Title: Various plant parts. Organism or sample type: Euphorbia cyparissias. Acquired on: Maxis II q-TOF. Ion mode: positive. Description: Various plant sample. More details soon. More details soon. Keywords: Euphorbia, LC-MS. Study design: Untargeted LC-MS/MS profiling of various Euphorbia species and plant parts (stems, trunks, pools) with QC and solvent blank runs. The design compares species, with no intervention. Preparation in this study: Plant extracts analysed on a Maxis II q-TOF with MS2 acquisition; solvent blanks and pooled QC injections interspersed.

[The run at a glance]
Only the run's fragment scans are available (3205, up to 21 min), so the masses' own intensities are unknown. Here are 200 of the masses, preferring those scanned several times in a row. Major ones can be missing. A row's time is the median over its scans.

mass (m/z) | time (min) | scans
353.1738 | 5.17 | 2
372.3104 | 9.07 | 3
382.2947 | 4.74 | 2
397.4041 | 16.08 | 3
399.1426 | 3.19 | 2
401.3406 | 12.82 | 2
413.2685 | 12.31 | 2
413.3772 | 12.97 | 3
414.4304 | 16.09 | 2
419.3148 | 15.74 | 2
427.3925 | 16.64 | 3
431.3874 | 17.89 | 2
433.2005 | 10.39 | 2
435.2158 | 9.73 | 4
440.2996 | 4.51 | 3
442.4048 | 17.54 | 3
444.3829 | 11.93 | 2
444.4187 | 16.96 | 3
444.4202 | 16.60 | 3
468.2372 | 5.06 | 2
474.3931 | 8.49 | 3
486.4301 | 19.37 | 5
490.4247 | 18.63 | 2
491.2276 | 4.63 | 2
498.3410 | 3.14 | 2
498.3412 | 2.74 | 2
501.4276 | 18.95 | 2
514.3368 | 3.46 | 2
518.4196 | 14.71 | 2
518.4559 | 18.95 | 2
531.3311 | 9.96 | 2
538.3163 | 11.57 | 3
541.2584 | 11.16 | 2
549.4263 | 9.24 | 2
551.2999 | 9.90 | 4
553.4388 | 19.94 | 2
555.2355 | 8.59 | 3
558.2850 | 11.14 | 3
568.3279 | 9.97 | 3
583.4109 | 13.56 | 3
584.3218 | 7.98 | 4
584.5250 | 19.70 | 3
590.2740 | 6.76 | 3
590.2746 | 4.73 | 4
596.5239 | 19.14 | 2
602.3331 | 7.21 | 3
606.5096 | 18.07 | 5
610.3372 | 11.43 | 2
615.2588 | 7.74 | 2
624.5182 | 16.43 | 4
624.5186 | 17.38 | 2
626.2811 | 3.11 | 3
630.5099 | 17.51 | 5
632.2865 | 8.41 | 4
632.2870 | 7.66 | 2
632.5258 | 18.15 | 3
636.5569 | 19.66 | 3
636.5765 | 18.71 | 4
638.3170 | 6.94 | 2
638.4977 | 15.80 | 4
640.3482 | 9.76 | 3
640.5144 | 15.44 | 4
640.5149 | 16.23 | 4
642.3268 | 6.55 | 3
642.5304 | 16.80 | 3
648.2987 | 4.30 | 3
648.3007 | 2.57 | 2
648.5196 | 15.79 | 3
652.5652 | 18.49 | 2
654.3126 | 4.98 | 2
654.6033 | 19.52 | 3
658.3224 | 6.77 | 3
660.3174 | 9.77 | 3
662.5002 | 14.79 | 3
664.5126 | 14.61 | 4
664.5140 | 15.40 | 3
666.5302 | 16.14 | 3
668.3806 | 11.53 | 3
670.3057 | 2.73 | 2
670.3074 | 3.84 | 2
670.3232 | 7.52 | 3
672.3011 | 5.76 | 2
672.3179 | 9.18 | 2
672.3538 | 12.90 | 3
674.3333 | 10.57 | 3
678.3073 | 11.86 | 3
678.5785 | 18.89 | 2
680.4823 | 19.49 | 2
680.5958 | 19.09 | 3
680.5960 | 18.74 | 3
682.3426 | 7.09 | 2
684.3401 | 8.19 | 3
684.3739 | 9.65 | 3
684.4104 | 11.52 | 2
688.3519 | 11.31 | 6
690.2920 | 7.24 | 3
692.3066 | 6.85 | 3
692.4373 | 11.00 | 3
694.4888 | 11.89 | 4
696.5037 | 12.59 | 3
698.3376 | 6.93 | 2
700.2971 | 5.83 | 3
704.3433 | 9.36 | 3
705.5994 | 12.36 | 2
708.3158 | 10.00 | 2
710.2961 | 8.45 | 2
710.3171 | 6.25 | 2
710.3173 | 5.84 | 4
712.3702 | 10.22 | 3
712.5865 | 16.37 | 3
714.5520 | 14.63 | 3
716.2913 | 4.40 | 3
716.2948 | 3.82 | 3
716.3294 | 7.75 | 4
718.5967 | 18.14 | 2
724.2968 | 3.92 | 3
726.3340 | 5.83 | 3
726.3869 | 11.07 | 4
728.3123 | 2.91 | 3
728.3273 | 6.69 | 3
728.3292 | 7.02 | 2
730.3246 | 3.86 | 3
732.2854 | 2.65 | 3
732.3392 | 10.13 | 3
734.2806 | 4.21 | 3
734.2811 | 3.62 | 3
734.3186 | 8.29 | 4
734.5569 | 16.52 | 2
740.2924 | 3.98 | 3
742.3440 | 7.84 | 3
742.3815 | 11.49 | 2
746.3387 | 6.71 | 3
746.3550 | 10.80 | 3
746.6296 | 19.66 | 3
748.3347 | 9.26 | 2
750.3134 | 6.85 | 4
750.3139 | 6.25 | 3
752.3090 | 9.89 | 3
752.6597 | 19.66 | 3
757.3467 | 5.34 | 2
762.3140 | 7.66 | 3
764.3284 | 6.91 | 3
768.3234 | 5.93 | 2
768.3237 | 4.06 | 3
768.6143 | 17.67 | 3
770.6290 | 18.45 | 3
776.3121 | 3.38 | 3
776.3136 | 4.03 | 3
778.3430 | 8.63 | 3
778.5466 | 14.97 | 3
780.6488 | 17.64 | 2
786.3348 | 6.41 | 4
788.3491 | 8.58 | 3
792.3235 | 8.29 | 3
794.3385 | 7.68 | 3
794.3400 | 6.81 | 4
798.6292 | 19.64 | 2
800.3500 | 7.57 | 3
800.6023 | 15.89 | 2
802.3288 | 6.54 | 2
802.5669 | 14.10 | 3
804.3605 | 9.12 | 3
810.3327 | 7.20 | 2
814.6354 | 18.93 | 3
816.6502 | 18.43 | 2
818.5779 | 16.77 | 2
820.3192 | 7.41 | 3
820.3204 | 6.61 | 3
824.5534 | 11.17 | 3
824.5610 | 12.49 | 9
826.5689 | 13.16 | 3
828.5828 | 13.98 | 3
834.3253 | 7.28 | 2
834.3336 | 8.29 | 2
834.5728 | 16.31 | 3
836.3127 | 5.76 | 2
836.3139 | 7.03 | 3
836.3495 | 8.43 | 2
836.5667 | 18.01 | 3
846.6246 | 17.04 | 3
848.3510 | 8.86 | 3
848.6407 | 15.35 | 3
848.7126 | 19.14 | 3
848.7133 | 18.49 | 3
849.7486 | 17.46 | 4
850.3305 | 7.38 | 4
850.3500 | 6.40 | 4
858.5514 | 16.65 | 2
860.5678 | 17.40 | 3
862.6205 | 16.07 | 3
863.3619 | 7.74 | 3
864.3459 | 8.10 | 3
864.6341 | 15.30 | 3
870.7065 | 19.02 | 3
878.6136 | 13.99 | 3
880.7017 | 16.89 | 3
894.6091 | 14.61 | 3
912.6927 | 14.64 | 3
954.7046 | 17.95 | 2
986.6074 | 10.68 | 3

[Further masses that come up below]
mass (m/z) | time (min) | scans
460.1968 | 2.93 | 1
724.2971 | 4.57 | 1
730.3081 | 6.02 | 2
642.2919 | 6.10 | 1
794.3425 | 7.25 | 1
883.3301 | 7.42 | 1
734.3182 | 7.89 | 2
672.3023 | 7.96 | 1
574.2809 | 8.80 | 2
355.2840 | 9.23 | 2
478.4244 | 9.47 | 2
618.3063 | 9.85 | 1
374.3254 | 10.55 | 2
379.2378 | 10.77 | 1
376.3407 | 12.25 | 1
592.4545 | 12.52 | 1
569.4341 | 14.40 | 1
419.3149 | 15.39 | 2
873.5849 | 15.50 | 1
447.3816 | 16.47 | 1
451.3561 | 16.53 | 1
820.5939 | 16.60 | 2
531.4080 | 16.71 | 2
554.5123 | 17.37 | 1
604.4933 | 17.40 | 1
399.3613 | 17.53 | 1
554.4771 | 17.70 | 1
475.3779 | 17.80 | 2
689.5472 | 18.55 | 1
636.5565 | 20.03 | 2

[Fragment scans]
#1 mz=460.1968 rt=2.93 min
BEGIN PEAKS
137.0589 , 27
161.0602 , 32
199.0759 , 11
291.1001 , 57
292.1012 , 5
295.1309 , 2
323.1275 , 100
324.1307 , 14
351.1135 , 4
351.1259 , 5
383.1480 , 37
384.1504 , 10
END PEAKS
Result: Tentatively Dimeric coniferyl acetate, COc1cc(C2Oc3c(OC)cc(C=CCOC(C)=O)cc3C2COC(C)=O)ccc1O (C24H26O8, [M+NH4]+). (p = 0.57).
Peak assignments:
383.1480 C22H23O6+ (loss of C2H7NO2)
323.1275 C20H19O4+
199.0759 C13H11O2+
161.0602 C10H9O2+
137.0589 C8H9O2+
Possible structures for C24H26O8 [M+NH4]+ (probability):
Dimeric coniferyl acetate, COc1cc(C2Oc3c(OC)cc(C=CCOC(C)=O)cc3C2COC(C)=O)ccc1O (0.57)
none of these (0.43)

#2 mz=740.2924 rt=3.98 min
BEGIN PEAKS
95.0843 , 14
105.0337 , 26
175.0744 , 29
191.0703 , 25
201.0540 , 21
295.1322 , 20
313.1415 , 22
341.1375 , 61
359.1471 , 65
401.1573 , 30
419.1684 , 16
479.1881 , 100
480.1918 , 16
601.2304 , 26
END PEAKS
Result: [M+NH4]+ of C38H42O14. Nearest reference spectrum Kansuinine B, C=C1C(OC(=O)c2ccccc2)C(O)C(=O)C(C)(C)C2OC2C(C)C(=O)C2(OC(C)=O)C(C1OC(=O)c1ccccc1)C(OC(C)=O)C(C)(O)C2O; the fit is partial, so an isomer is as likely.
Peak assignments:
479.1881 C24H31O10+
401.1573 C22H25O7+
359.1471 C20H23O6+
341.1375 C20H21O5+
313.1415 C19H21O4+
295.1322 C19H19O3+
201.0540 C12H9O3+
191.0703 C11H11O3+
175.0744 C11H11O2+
105.0337 C7H5O+
95.0843 C7H11+

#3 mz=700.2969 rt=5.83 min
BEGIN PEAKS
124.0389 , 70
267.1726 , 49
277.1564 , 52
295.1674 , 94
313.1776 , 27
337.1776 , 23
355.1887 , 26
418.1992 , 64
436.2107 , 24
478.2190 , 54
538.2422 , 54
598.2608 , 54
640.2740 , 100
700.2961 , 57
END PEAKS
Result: Likely Jatrophane 1, C=C1C(OC(C)=O)CC(OC(=O)c2cccnc2)C(C)(C)C=CC(C)C(=O)C2(OC(C)=O)CC(C)(OC(C)=O)C(OC(C)=O)C2C1OC(C)=O or a close isomer (C36H45NO13, [M+H]+). (p = 0.79).
Peak assignments:
700.2961 C36H46NO13+ precursor
640.2740 C34H42NO11+ (loss of C2H4O2)
538.2422 C30H36NO8+
436.2107 C26H30NO5+
418.1992 C26H28NO4+
355.1887 C22H27O4+
337.1776 C22H25O3+
313.1776 C20H25O3+
295.1674 C20H23O2+
267.1726 C19H23O+
124.0389 C6H6NO2+
Possible structures for C36H45NO13 [M+H]+ (probability):
Jatrophane 1, C=C1C(OC(C)=O)CC(OC(=O)c2cccnc2)C(C)(C)C=CC(C)C(=O)C2(OC(C)=O)CC(C)(OC(C)=O)C(OC(C)=O)C2C1OC(C)=O (0.10)
none of these (0.90)

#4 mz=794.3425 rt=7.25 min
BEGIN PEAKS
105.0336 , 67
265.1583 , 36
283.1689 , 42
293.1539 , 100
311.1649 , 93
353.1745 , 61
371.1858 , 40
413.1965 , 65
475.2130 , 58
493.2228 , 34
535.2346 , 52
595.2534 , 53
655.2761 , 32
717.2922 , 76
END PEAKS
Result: [M+NH4]+ of C42H48O14; a weak lead is Trigoheterin B, C=C(C)C1(OC(C)=O)C(OC(=O)c2ccccc2)C(C)C2(O)C(C(OC(C)=O)C3(C)OC4(C(OC(=O)c5ccccc5)C(C)CC24)C3OC(C)=O)C1OC(C)=O or something close to it. (p = 0.51).
Peak assignments:
717.2922 C40H45O12+ (loss of C2H7NO2)
655.2761 C35H43O12+
595.2534 C33H39O10+
493.2228 C29H33O7+
475.2130 C29H31O6+
413.1965 C24H29O6+
371.1858 C22H27O5+
353.1745 C22H25O4+
311.1649 C20H23O3+
293.1539 C20H21O2+
283.1689 C19H23O2+
265.1583 C19H21O+
105.0336 C7H5O+

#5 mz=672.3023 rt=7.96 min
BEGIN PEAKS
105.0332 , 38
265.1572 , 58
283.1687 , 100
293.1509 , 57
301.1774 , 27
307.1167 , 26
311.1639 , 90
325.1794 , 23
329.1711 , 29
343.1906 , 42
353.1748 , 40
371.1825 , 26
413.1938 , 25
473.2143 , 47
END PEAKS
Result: [M+NH4]+ of C35H42O12; a weak lead is C=C1C(OC(C)=O)C(OC(C)=O)C(=O)C(C)(C)C=CC(C)C(=O)C2(OC(C)=O)CC(C)C(OC(C)=O)C2C1OC(=O)c1ccccc1 or something close to it. (p = 0.52).
Peak assignments:
473.2143 C26H33O8+
413.1938 C24H29O6+
371.1825 C22H27O5+
353.1748 C22H25O4+
343.1906 C21H27O4+
325.1794 C21H25O3+
311.1639 C20H23O3+
307.1167 C16H19O6+
283.1687 C19H23O2+
265.1572 C19H21O+
105.0332 C7H5O+

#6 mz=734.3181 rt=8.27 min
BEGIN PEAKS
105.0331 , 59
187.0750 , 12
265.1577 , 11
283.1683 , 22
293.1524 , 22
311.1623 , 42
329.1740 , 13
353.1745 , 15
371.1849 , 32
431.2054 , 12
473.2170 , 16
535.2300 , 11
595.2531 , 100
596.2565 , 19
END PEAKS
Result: [M+NH4]+ of C40H44O12; a weak lead is C=C1C(OC(C)=O)C(OC(=O)c2ccccc2)C(=O)C(C)(C)C=CC(C)C(=O)C2(OC(C)=O)CC(C)C(OC(C)=O)C2C1OC(=O)c1ccccc1 or something close to it. (p = 0.50).
Peak assignments:
595.2531 C33H39O10+
535.2300 C31H35O8+
473.2170 C26H33O8+
431.2054 C24H31O7+
371.1849 C22H27O5+
353.1745 C22H25O4+
329.1740 C20H25O4+
311.1623 C20H23O3+
293.1524 C20H21O2+
283.1683 C19H23O2+
265.1577 C19H21O+
187.0750 C12H11O2+
105.0331 C7H5O+

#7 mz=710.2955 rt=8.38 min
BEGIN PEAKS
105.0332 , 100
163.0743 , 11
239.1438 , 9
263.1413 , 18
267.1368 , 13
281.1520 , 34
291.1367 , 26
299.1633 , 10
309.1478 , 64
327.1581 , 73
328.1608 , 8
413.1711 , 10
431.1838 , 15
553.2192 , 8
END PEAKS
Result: [M+NH4]+ of C41H40O10; a weak lead is CC1=CC23C(=O)C(C=C(CO)C(O)C2(O)C1OC(=O)c1ccccc1)C1C(C)(COC(=O)c2ccccc2)C1(OC(=O)c1ccccc1)CC3C or something close to it. (p = 0.50).
Peak assignments:
553.2192 C34H33O7+
431.1838 C27H27O5+
327.1581 C20H23O4+
309.1478 C20H21O3+
299.1633 C19H23O3+
291.1367 C20H19O2+
281.1520 C19H21O2+
267.1368 C18H19O2+
263.1413 C19H19O+
239.1438 C17H19O+
163.0743 C10H11O2+
105.0332 C7H5O+

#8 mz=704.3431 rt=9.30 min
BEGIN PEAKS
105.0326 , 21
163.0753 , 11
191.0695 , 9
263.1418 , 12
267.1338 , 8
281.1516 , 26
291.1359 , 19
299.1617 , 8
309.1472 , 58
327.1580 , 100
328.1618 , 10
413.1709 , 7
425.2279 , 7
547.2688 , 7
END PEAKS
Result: [M+NH4]+ of C40H46O10; a weak lead is CC1=CC23C(=O)C(C=C(CO)C(O)C2(O)C1OC(=O)c1ccccc1)C1C(C)(COC(=O)c2ccccc2)C1(OC(=O)C(C)C(C)C)CC3C or something close to it. (p = 0.50).
Peak assignments:
547.2688 C33H39O7+
327.1580 C20H23O4+
309.1472 C20H21O3+
291.1359 C20H19O2+
281.1516 C19H21O2+
263.1418 C19H19O+
191.0695 C11H11O3+
163.0753 C10H11O2+
105.0326 C7H5O+

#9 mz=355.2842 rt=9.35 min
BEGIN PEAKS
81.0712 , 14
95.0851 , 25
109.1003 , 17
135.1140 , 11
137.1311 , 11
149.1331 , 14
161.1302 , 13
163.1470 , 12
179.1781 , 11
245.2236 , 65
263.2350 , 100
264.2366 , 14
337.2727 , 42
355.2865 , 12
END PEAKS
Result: [M+H]+ of MG 18:2, C21H38O4; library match, given at the level the spectrum supports.
Peak assignments:
355.2865 C21H39O4+ precursor
337.2727 C21H37O3+ (loss of H2O)
263.2350 C18H31O+ (loss of C3H8O3)
179.1781 C13H23+
163.1470 C12H19+
149.1331 C11H17+
109.1003 C8H13+
95.0851 C7H11+

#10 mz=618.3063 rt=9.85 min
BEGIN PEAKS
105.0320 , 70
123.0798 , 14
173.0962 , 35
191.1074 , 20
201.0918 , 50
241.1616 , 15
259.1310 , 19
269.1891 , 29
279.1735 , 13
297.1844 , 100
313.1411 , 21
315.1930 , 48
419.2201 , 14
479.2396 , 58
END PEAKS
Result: [M+NH4]+ of C36H40O8; a weak lead is CC(=O)OC12CC(C)C(OC(=O)c3ccccc3)C1C=C(C)C(OC(=O)c1ccccc1)CC(=O)C(C)(C)C=CC(C)C2=O or something close to it. (p = 0.57). Likely class: Prenol lipids.
Peak assignments:
479.2396 C29H35O6+
419.2201 C27H31O4+
315.1930 C20H27O3+
313.1411 C19H21O4+
297.1844 C20H25O2+
279.1735 C20H23O+
269.1891 C19H25O+
259.1310 C16H19O3+
201.0918 C13H13O2+
191.1074 C12H15O2+
173.0962 C12H13O+
123.0798 C8H11O+
Possible structures for C36H40O8 [M+NH4]+ (probability):
CC(=O)OC12CC(C)C(OC(=O)c3ccccc3)C1C=C(C)C(OC(=O)c1ccccc1)CC(=O)C(C)(C)C=CC(C)C2=O (0.49)
none of these (0.51)

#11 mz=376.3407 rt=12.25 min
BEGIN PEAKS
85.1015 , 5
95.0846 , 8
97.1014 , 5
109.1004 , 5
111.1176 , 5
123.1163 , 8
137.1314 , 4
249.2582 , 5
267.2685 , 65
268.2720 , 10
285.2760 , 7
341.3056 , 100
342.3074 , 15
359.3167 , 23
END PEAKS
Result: Probably MG 18:0, C21H42O4, as [M+NH4]+. (p = 0.74).
Peak assignments:
359.3167 C21H43O4+ (loss of NH3)
341.3056 C21H41O3+ (loss of H2O + NH3)
267.2685 C18H35O+
249.2582 C18H33+
137.1314 C10H17+
123.1163 C9H15+
111.1176 C8H15+
109.1004 C8H13+
97.1014 C7H13+
95.0846 C7H11+
85.1015 C6H13+

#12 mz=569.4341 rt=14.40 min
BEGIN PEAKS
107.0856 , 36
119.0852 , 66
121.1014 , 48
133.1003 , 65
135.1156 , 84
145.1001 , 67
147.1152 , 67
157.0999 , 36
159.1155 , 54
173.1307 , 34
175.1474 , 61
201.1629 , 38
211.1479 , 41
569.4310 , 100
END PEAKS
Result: [M+H]+ of C40H56O2; a weak lead is Zeaxanthin, CC(C=CC=C(C)C=CC1=C(C)CC(O)CC1(C)C)=CC=CC=C(C)C=CC=C(C)C=CC1=C(C)CC(O)CC1(C)C or something close to it. (p = 0.64).
Peak assignments:
569.4310 C40H57O2+ precursor
211.1479 C16H19+
201.1629 C15H21+
175.1474 C13H19+
159.1155 C12H15+
157.0999 C12H13+
145.1001 C11H13+
135.1156 C10H15+
133.1003 C10H13+
121.1014 C9H13+
119.0852 C9H11+
107.0856 C8H11+
Possible structures for C40H56O2 [M+H]+ (probability):
Zeaxanthin, CC(C=CC=C(C)C=CC1=C(C)CC(O)CC1(C)C)=CC=CC=C(C)C=CC=C(C)C=CC1=C(C)CC(O)CC1(C)C (0.49)
none of these (0.51)

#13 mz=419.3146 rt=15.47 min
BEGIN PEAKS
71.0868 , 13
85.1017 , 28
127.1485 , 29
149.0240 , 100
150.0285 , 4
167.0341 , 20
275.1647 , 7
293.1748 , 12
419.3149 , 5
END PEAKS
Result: [M+H]+ of C26H42O4; a weak lead is Diisononyl phthalate, CC(C)CCCCCCOC(=O)c1ccccc1C(=O)OCCCCCCC(C)C or something close to it. (p = 0.56).
Peak assignments:
419.3149 C26H43O4+ precursor
293.1748 C17H25O4+
275.1647 C17H23O3+
167.0341 C8H7O4+
149.0240 C8H5O3+
127.1485 C9H19+
85.1017 C6H13+

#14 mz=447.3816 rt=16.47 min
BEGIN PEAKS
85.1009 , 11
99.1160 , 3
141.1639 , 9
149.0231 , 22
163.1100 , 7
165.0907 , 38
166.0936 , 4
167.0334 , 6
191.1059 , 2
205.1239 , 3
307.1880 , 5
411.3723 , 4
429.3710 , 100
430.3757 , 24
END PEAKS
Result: [M+H]+ of C29H50O3; a weak lead is Tocopherylquinone, CC1=C(C)C(=O)C(CCC(C)(O)CCCC(C)CCCC(C)CCCC(C)C)=C(C)C1=O or something close to it. (p = 0.56). Likely class: Prenol lipids.
Peak assignments:
429.3710 C29H49O2+ (loss of H2O)
165.0907 C10H13O2+
141.1639 C10H21+
85.1009 C6H13+

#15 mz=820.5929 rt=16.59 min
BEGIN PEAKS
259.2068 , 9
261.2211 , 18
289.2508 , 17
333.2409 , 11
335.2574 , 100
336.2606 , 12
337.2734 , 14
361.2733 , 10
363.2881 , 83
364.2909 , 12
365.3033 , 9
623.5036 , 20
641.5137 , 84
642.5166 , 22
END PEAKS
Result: Fragments are those of a monogalactosyldiacylglycerol. Mass fits MGDG 18:3_20:3, C47H78O10, as [M+NH4]+.
Peak assignments:
641.5137 C41H69O5+
623.5036 C41H67O4+
365.3033 C23H41O3+
363.2881 C23H39O3+
361.2733 C23H37O3+
337.2734 C21H37O3+
335.2574 C21H35O3+
333.2409 C21H33O3+
289.2508 C20H33O+
261.2211 C18H29O+
259.2068 C18H27O+

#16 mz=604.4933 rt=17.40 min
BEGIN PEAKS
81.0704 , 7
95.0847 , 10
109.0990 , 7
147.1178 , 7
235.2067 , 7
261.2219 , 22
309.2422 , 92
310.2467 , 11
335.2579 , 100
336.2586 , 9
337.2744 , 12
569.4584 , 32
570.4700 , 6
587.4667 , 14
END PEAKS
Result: diacylglycerol; DG 16:2_18:3; C37H62O5; [M+NH4]+.
Peak assignments:
587.4667 C37H63O5+ (loss of NH3)
569.4584 C37H61O4+ (loss of H2O + NH3)
337.2744 C21H37O3+
335.2579 C21H35O3+
309.2422 C19H33O3+
261.2219 C18H29O+
235.2067 C16H27O+
147.1178 C11H15+
95.0847 C7H11+
81.0704 C6H9+

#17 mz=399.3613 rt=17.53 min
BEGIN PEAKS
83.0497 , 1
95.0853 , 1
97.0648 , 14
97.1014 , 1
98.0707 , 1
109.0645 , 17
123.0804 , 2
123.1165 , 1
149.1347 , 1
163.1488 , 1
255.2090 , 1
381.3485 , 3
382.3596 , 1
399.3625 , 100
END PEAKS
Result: Tentatively campest-4-en-3-one, CC(C)C(C)CCC(C)C1CCC2C3CCC4=CC(=O)CCC4(C)C3CCC12C (C28H46O, [M+H]+). (p = 0.59).
Peak assignments:
399.3625 C28H47O+ precursor
381.3485 C28H45+ (loss of H2O)
255.2090 C19H27+
163.1488 C12H19+
123.1165 C9H15+
123.0804 C8H11O+
109.0645 C7H9O+
97.1014 C7H13+
97.0648 C6H9O+
95.0853 C7H11+
83.0497 C5H7O+
Possible structures for C28H46O [M+H]+ (probability):
campest-4-en-3-one, CC(C)C(C)CCC(C)C1CCC2C3CCC4=CC(=O)CCC4(C)C3CCC12C (0.59)
CCC(C)CCCC(C)C1CCC2C3CCC4=CC(=O)CCC4(C)C3CCC12C (0.03)
none of these (0.38)

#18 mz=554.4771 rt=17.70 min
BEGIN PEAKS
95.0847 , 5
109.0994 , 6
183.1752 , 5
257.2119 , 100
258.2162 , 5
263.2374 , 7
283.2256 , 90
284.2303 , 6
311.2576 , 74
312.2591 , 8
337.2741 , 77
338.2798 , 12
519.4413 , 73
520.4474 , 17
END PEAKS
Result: Lipid: DG 30:2 (C33H60O5, [M+NH4]+). Sum composition; the individual chains are not resolved.
Peak assignments:
519.4413 C33H59O4+ (loss of H2O + NH3)
337.2741 C21H37O3+
311.2576 C19H35O3+
283.2256 C17H31O3+
263.2374 C18H31O+
257.2119 C15H29O3+
183.1752 C12H23O+
95.0847 C7H11+

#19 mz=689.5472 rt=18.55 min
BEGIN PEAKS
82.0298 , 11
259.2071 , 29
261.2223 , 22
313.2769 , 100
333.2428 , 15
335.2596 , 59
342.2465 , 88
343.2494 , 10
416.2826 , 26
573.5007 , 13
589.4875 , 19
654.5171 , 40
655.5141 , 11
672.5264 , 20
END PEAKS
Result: [M+NH4]+ of C38H73NO6S; a weak lead is 2,3-dipalmitoyl-S-glycerylcysteine, CCCCCCCCCCCCCCCC(=O)OCC(CSCC(N)C(=O)O)OC(=O)CCCCCCCCCCCCCCC or something close to it. (p = 0.68).
Peak assignments:
672.5264 C38H74NO6S+ (loss of NH3)
654.5171 C38H72NO5S+ (loss of H2O + NH3)
589.4875 C34H69O5S+
416.2826 C22H42NO4S+
342.2465 C19H36NO2S+
333.2428 C21H33O3+
313.2769 C22H35N+•
261.2223 C18H29O+
82.0298 C4H4NO+

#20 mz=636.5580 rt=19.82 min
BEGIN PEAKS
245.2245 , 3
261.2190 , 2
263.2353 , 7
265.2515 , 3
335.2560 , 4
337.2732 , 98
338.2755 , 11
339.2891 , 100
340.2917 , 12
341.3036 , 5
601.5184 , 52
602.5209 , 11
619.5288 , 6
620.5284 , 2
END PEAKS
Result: diacylglycerol; DG 18:1_18:2; C39H70O5; [M+NH4]+.
Peak assignments:
619.5288 C39H71O5+ (loss of NH3)
601.5184 C39H69O4+ (loss of H2O + NH3)
341.3036 C21H41O3+
339.2891 C21H39O3+
337.2732 C21H37O3+
263.2353 C18H31O+

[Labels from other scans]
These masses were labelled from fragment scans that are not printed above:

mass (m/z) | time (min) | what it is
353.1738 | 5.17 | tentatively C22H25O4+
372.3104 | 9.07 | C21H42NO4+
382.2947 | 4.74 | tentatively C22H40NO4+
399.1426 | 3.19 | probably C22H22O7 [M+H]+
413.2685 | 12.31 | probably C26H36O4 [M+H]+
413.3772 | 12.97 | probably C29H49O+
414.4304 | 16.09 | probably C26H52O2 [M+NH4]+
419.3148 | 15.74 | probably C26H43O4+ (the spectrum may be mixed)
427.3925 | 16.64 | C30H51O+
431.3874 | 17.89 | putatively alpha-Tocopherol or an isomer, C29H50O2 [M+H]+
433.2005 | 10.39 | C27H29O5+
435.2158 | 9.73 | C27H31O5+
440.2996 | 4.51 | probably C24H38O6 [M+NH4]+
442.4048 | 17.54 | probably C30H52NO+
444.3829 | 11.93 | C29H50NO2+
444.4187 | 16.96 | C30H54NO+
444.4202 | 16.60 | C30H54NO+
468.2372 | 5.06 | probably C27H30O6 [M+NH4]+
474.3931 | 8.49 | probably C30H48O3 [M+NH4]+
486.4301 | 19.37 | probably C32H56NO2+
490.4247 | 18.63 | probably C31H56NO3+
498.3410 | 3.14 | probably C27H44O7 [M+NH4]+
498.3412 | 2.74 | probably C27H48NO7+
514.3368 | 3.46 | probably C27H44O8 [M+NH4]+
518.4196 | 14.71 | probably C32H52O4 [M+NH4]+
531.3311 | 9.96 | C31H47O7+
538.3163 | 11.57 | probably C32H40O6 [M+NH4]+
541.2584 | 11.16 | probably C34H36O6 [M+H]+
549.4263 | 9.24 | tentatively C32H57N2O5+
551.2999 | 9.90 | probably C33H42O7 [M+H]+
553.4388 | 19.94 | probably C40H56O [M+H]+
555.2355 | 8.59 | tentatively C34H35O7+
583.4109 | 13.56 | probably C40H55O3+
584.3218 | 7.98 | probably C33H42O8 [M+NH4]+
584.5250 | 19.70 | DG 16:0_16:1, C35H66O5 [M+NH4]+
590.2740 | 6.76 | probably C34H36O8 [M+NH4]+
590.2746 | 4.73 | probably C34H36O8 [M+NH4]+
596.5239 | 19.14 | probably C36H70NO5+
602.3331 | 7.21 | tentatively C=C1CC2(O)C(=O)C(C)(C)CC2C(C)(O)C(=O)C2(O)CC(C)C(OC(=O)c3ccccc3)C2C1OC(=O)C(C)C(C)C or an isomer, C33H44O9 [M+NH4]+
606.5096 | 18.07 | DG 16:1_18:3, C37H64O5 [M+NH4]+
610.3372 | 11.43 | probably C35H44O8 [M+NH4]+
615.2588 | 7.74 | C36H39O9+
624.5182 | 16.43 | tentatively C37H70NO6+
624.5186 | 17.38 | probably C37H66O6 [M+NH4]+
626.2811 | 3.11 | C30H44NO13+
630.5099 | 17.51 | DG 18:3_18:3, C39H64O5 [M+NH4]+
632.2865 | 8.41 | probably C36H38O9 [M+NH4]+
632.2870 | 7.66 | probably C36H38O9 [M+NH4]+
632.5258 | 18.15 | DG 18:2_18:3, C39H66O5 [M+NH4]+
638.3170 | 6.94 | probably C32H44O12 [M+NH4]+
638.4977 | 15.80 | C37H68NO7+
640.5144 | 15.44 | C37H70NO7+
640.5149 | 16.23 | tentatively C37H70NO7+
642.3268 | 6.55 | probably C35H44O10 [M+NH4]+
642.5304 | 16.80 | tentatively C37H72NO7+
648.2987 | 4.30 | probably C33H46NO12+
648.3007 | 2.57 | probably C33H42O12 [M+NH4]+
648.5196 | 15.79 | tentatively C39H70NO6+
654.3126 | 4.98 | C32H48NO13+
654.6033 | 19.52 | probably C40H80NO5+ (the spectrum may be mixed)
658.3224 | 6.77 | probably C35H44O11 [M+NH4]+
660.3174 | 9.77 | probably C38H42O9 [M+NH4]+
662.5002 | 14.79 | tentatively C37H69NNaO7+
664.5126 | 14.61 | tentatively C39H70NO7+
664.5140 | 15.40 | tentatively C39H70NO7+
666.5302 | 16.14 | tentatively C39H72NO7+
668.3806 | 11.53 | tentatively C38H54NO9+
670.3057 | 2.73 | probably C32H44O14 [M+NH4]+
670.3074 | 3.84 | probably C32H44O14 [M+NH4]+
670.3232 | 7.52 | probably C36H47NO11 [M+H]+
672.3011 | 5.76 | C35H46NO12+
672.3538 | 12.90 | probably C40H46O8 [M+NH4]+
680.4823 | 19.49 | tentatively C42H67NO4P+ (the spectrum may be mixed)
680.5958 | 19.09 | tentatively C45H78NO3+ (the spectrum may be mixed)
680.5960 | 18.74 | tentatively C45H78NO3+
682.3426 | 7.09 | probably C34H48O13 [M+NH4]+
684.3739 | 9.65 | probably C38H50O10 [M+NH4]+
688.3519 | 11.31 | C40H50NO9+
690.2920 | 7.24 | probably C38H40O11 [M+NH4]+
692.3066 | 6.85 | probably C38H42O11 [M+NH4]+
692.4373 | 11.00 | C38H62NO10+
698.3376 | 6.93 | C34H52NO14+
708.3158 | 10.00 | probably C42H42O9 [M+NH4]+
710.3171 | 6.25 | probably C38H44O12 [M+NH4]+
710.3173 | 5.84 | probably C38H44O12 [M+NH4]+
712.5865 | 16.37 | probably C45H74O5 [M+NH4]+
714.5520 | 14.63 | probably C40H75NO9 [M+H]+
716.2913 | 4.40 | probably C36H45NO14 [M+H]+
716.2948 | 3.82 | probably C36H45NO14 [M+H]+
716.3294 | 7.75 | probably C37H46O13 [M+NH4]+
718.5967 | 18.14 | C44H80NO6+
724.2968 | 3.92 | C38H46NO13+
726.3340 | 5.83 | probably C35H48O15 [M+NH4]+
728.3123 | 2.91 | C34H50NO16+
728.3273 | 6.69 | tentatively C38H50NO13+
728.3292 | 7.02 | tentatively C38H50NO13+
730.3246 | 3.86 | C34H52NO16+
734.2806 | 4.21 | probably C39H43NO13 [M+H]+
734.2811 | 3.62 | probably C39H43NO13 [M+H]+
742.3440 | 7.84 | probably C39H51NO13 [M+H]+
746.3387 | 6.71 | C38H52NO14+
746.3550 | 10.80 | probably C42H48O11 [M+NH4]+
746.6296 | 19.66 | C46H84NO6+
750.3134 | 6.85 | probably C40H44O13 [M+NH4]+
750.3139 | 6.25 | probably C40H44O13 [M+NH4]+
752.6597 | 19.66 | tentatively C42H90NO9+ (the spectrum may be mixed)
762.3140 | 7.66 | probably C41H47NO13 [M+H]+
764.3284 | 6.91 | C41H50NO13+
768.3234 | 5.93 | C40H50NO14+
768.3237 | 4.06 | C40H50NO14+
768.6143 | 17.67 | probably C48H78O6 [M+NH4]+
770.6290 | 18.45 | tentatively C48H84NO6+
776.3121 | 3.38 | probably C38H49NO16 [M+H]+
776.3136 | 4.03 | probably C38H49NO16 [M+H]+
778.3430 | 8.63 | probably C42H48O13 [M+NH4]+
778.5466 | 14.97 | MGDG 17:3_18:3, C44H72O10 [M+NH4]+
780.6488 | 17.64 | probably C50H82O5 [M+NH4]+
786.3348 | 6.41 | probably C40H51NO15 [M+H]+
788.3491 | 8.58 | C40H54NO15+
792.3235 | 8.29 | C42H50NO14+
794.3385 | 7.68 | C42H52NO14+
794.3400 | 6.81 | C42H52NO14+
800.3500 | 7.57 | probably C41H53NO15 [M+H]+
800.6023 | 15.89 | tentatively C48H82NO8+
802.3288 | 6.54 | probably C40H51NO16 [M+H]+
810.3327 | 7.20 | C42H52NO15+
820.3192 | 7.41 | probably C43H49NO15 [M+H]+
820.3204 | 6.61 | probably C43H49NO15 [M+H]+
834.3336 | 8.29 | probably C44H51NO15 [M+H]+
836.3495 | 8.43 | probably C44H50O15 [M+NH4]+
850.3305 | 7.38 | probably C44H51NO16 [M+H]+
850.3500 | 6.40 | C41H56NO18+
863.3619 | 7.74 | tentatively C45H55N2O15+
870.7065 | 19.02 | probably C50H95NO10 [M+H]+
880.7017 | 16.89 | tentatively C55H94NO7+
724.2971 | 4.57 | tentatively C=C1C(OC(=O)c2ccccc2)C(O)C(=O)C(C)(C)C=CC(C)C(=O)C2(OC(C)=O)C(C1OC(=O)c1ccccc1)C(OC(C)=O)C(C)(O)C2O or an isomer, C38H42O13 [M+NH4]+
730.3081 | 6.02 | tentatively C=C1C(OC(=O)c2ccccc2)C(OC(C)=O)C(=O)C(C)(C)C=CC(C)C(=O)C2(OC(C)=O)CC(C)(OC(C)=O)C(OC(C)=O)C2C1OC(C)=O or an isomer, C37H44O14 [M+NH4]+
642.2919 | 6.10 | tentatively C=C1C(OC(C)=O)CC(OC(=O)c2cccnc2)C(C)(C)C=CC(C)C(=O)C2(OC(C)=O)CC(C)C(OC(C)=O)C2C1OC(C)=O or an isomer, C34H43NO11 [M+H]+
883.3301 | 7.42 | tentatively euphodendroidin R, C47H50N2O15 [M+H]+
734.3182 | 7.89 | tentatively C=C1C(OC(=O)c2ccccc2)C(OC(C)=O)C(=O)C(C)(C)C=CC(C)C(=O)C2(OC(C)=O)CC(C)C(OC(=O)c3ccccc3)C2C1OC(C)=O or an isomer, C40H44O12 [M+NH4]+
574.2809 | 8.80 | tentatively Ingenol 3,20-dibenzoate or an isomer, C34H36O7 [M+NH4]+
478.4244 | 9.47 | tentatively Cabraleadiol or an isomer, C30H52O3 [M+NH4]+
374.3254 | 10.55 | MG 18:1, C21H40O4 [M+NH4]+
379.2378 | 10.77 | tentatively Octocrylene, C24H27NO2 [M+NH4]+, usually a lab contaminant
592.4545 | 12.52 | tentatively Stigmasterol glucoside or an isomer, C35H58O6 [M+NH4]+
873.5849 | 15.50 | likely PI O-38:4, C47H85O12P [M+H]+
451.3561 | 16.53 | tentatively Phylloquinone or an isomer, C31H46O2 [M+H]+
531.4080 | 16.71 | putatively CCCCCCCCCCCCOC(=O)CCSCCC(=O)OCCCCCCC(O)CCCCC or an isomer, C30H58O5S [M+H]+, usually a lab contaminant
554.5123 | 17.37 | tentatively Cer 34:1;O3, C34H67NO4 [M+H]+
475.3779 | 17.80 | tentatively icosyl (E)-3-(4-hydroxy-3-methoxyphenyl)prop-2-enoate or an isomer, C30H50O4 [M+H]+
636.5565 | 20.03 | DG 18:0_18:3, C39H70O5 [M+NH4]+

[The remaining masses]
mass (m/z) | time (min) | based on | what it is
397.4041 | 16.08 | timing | probably [M+H]+ of the molecule that gives 414.4304 (C26H52O2)
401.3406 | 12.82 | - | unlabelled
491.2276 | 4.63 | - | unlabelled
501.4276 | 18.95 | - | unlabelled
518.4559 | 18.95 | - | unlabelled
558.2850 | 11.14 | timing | probably [M+NH4]+ of the molecule that gives 541.2584 (C34H36O6)
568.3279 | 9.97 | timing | probably [M+NH4]+ of the molecule that gives 551.2999 (C33H42O7)
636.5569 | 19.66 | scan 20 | DG 18:1_18:2, C39H70O5 [M+NH4]+
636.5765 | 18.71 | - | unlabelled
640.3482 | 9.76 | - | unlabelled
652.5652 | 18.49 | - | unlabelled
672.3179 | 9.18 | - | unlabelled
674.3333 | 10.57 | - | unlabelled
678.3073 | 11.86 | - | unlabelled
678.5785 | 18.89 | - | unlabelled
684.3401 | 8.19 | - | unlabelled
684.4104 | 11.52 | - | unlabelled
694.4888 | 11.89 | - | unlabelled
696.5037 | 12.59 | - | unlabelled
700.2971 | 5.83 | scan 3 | likely Jatrophane 1 or an isomer, C36H45NO13 [M+H]+
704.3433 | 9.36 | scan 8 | tentatively CC1=CC23C(=O)C(C=C(CO)C(O)C2(O)C1OC(=O)c1ccccc1)C1C(C)(COC(=O)c2ccccc2)C1(OC(=O)C(C)C(C)C)CC3C or an isomer, C40H46O10 [M+NH4]+
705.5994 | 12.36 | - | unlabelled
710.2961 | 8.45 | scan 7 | tentatively CC1=CC23C(=O)C(C=C(CO)C(O)C2(O)C1OC(=O)c1ccccc1)C1C(C)(COC(=O)c2ccccc2)C1(OC(=O)c1ccccc1)CC3C or an isomer, C41H40O10 [M+NH4]+
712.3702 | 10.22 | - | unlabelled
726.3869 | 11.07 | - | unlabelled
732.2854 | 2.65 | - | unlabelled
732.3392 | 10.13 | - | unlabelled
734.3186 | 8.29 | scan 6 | tentatively C=C1C(OC(C)=O)C(OC(=O)c2ccccc2)C(=O)C(C)(C)C=CC(C)C(=O)C2(OC(C)=O)CC(C)C(OC(C)=O)C2C1OC(=O)c1ccccc1 or an isomer, C40H44O12 [M+NH4]+
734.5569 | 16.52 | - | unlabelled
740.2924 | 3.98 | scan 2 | tentatively Kansuinine B or an isomer, C38H42O14 [M+NH4]+
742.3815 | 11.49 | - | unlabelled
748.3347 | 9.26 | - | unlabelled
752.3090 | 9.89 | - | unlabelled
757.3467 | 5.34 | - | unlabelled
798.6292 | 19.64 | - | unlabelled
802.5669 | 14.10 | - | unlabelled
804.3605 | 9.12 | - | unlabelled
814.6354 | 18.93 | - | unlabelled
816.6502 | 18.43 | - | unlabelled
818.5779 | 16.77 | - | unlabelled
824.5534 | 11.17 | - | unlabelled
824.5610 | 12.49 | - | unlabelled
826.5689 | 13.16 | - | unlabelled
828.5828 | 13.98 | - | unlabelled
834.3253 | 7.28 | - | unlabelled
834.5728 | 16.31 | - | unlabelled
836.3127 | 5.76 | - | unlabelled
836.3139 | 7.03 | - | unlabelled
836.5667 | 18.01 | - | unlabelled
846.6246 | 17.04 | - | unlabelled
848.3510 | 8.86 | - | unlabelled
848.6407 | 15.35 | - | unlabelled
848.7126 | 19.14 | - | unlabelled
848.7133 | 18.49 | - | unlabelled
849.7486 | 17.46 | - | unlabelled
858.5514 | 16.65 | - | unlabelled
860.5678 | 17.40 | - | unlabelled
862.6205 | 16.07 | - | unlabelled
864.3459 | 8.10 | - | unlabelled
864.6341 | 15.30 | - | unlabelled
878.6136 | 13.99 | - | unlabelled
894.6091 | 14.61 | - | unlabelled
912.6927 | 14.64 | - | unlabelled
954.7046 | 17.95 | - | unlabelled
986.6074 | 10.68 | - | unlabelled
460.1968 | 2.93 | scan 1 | tentatively Dimeric coniferyl acetate, C24H26O8 [M+NH4]+
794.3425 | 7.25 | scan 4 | tentatively Trigoheterin B or an isomer, C42H48O14 [M+NH4]+
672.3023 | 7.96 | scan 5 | tentatively C=C1C(OC(C)=O)C(OC(C)=O)C(=O)C(C)(C)C=CC(C)C(=O)C2(OC(C)=O)CC(C)C(OC(C)=O)C2C1OC(=O)c1ccccc1 or an isomer, C35H42O12 [M+NH4]+
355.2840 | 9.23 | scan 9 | putatively MG 18:2, C21H38O4 [M+H]+
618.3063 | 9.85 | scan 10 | tentatively CC(=O)OC12CC(C)C(OC(=O)c3ccccc3)C1C=C(C)C(OC(=O)c1ccccc1)CC(=O)C(C)(C)C=CC(C)C2=O or an isomer, C36H40O8 [M+NH4]+
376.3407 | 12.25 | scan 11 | likely MG 18:0, C21H42O4 [M+NH4]+
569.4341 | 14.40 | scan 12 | tentatively Zeaxanthin or an isomer, C40H56O2 [M+H]+
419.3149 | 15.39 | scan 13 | tentatively Diisononyl phthalate or an isomer, C26H42O4 [M+H]+, usually a lab contaminant
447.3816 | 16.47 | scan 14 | tentatively Tocopherylquinone or an isomer, C29H50O3 [M+H]+
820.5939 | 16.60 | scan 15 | MGDG 18:3_20:3, C47H78O10 [M+NH4]+
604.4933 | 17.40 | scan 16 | DG 16:2_18:3, C37H62O5 [M+NH4]+
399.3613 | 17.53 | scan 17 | tentatively campest-4-en-3-one, C28H46O [M+H]+
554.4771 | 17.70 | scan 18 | DG 30:2, C33H60O5 [M+NH4]+
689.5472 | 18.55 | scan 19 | tentatively 2,3-dipalmitoyl-S-glycerylcysteine or an isomer, C38H73NO6S [M+NH4]+

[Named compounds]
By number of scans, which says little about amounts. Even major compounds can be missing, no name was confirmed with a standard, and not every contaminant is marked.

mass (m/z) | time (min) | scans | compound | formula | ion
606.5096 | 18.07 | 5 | DG 16:1_18:3 | C37H64O5 | [M+NH4]+
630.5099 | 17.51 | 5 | DG 18:3_18:3 | C39H64O5 | [M+NH4]+
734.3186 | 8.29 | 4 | tentatively C=C1C(OC(C)=O)C(OC(=O)c2ccccc2)C(=O)C(C)(C)C=CC(C)C(=O)C2(OC(C)=O)CC(C)C(OC(C)=O)C2C1OC(=O)c1ccccc1 or an isomer | C40H44O12 | [M+NH4]+
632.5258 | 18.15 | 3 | DG 18:2_18:3 | C39H66O5 | [M+NH4]+
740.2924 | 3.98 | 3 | tentatively Kansuinine B or an isomer | C38H42O14 | [M+NH4]+
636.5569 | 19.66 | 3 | DG 18:1_18:2 | C39H70O5 | [M+NH4]+
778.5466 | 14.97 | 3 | MGDG 17:3_18:3 | C44H72O10 | [M+NH4]+
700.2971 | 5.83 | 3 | likely Jatrophane 1 or an isomer | C36H45NO13 | [M+H]+
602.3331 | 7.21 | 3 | tentatively C=C1CC2(O)C(=O)C(C)(C)CC2C(C)(O)C(=O)C2(O)CC(C)C(OC(=O)c3ccccc3)C2C1OC(=O)C(C)C(C)C or an isomer | C33H44O9 | [M+NH4]+
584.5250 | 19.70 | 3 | DG 16:0_16:1 | C35H66O5 | [M+NH4]+
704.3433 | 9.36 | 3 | tentatively CC1=CC23C(=O)C(C=C(CO)C(O)C2(O)C1OC(=O)c1ccccc1)C1C(C)(COC(=O)c2ccccc2)C1(OC(=O)C(C)C(C)C)CC3C or an isomer | C40H46O10 | [M+NH4]+
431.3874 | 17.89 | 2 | putatively alpha-Tocopherol or an isomer | C29H50O2 | [M+H]+
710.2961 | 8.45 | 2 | tentatively CC1=CC23C(=O)C(C=C(CO)C(O)C2(O)C1OC(=O)c1ccccc1)C1C(C)(COC(=O)c2ccccc2)C1(OC(=O)c1ccccc1)CC3C or an isomer | C41H40O10 | [M+NH4]+
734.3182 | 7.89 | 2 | tentatively C=C1C(OC(=O)c2ccccc2)C(OC(C)=O)C(=O)C(C)(C)C=CC(C)C(=O)C2(OC(C)=O)CC(C)C(OC(=O)c3ccccc3)C2C1OC(C)=O or an isomer | C40H44O12 | [M+NH4]+
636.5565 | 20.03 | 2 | DG 18:0_18:3 | C39H70O5 | [M+NH4]+
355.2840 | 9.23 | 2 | putatively MG 18:2 | C21H38O4 | [M+H]+
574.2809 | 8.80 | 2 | tentatively Ingenol 3,20-dibenzoate or an isomer | C34H36O7 | [M+NH4]+
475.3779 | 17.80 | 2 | tentatively icosyl (E)-3-(4-hydroxy-3-methoxyphenyl)prop-2-enoate or an isomer | C30H50O4 | [M+H]+
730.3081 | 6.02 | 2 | tentatively C=C1C(OC(=O)c2ccccc2)C(OC(C)=O)C(=O)C(C)(C)C=CC(C)C(=O)C2(OC(C)=O)CC(C)(OC(C)=O)C(OC(C)=O)C2C1OC(C)=O or an isomer | C37H44O14 | [M+NH4]+
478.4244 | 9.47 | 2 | tentatively Cabraleadiol or an isomer | C30H52O3 | [M+NH4]+
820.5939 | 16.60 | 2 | MGDG 18:3_20:3 | C47H78O10 | [M+NH4]+
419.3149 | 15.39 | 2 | tentatively Diisononyl phthalate or an isomer, usually a lab contaminant | C26H42O4 | [M+H]+
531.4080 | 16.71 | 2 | putatively CCCCCCCCCCCCOC(=O)CCSCCC(=O)OCCCCCCC(O)CCCCC or an isomer, usually a lab contaminant | C30H58O5S | [M+H]+
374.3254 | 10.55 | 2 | MG 18:1 | C21H40O4 | [M+NH4]+
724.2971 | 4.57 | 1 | tentatively C=C1C(OC(=O)c2ccccc2)C(O)C(=O)C(C)(C)C=CC(C)C(=O)C2(OC(C)=O)C(C1OC(=O)c1ccccc1)C(OC(C)=O)C(C)(O)C2O or an isomer | C38H42O13 | [M+NH4]+
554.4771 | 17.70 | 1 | DG 30:2 | C33H60O5 | [M+NH4]+
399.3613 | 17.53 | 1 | tentatively campest-4-en-3-one | C28H46O | [M+H]+
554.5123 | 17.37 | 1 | tentatively Cer 34:1;O3 | C34H67NO4 | [M+H]+
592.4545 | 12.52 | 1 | tentatively Stigmasterol glucoside or an isomer | C35H58O6 | [M+NH4]+
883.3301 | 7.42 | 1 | tentatively euphodendroidin R | C47H50N2O15 | [M+H]+
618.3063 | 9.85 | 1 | tentatively CC(=O)OC12CC(C)C(OC(=O)c3ccccc3)C1C=C(C)C(OC(=O)c1ccccc1)CC(=O)C(C)(C)C=CC(C)C2=O or an isomer | C36H40O8 | [M+NH4]+
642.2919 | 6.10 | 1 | tentatively C=C1C(OC(C)=O)CC(OC(=O)c2cccnc2)C(C)(C)C=CC(C)C(=O)C2(OC(C)=O)CC(C)C(OC(C)=O)C2C1OC(C)=O or an isomer | C34H43NO11 | [M+H]+
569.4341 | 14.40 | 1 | tentatively Zeaxanthin or an isomer | C40H56O2 | [M+H]+
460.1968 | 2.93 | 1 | tentatively Dimeric coniferyl acetate | C24H26O8 | [M+NH4]+
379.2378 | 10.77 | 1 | tentatively Octocrylene, usually a lab contaminant | C24H27NO2 | [M+NH4]+
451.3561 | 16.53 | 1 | tentatively Phylloquinone or an isomer | C31H46O2 | [M+H]+
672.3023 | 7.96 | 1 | tentatively C=C1C(OC(C)=O)C(OC(C)=O)C(=O)C(C)(C)C=CC(C)C(=O)C2(OC(C)=O)CC(C)C(OC(C)=O)C2C1OC(=O)c1ccccc1 or an isomer | C35H42O12 | [M+NH4]+
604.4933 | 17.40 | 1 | DG 16:2_18:3 | C37H62O5 | [M+NH4]+
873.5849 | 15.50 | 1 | likely PI O-38:4 | C47H85O12P | [M+H]+
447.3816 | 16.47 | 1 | tentatively Tocopherylquinone or an isomer | C29H50O3 | [M+H]+
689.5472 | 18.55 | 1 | tentatively 2,3-dipalmitoyl-S-glycerylcysteine or an isomer | C38H73NO6S | [M+NH4]+
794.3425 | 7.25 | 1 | tentatively Trigoheterin B or an isomer | C42H48O14 | [M+NH4]+
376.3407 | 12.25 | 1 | likely MG 18:0 | C21H42O4 | [M+NH4]+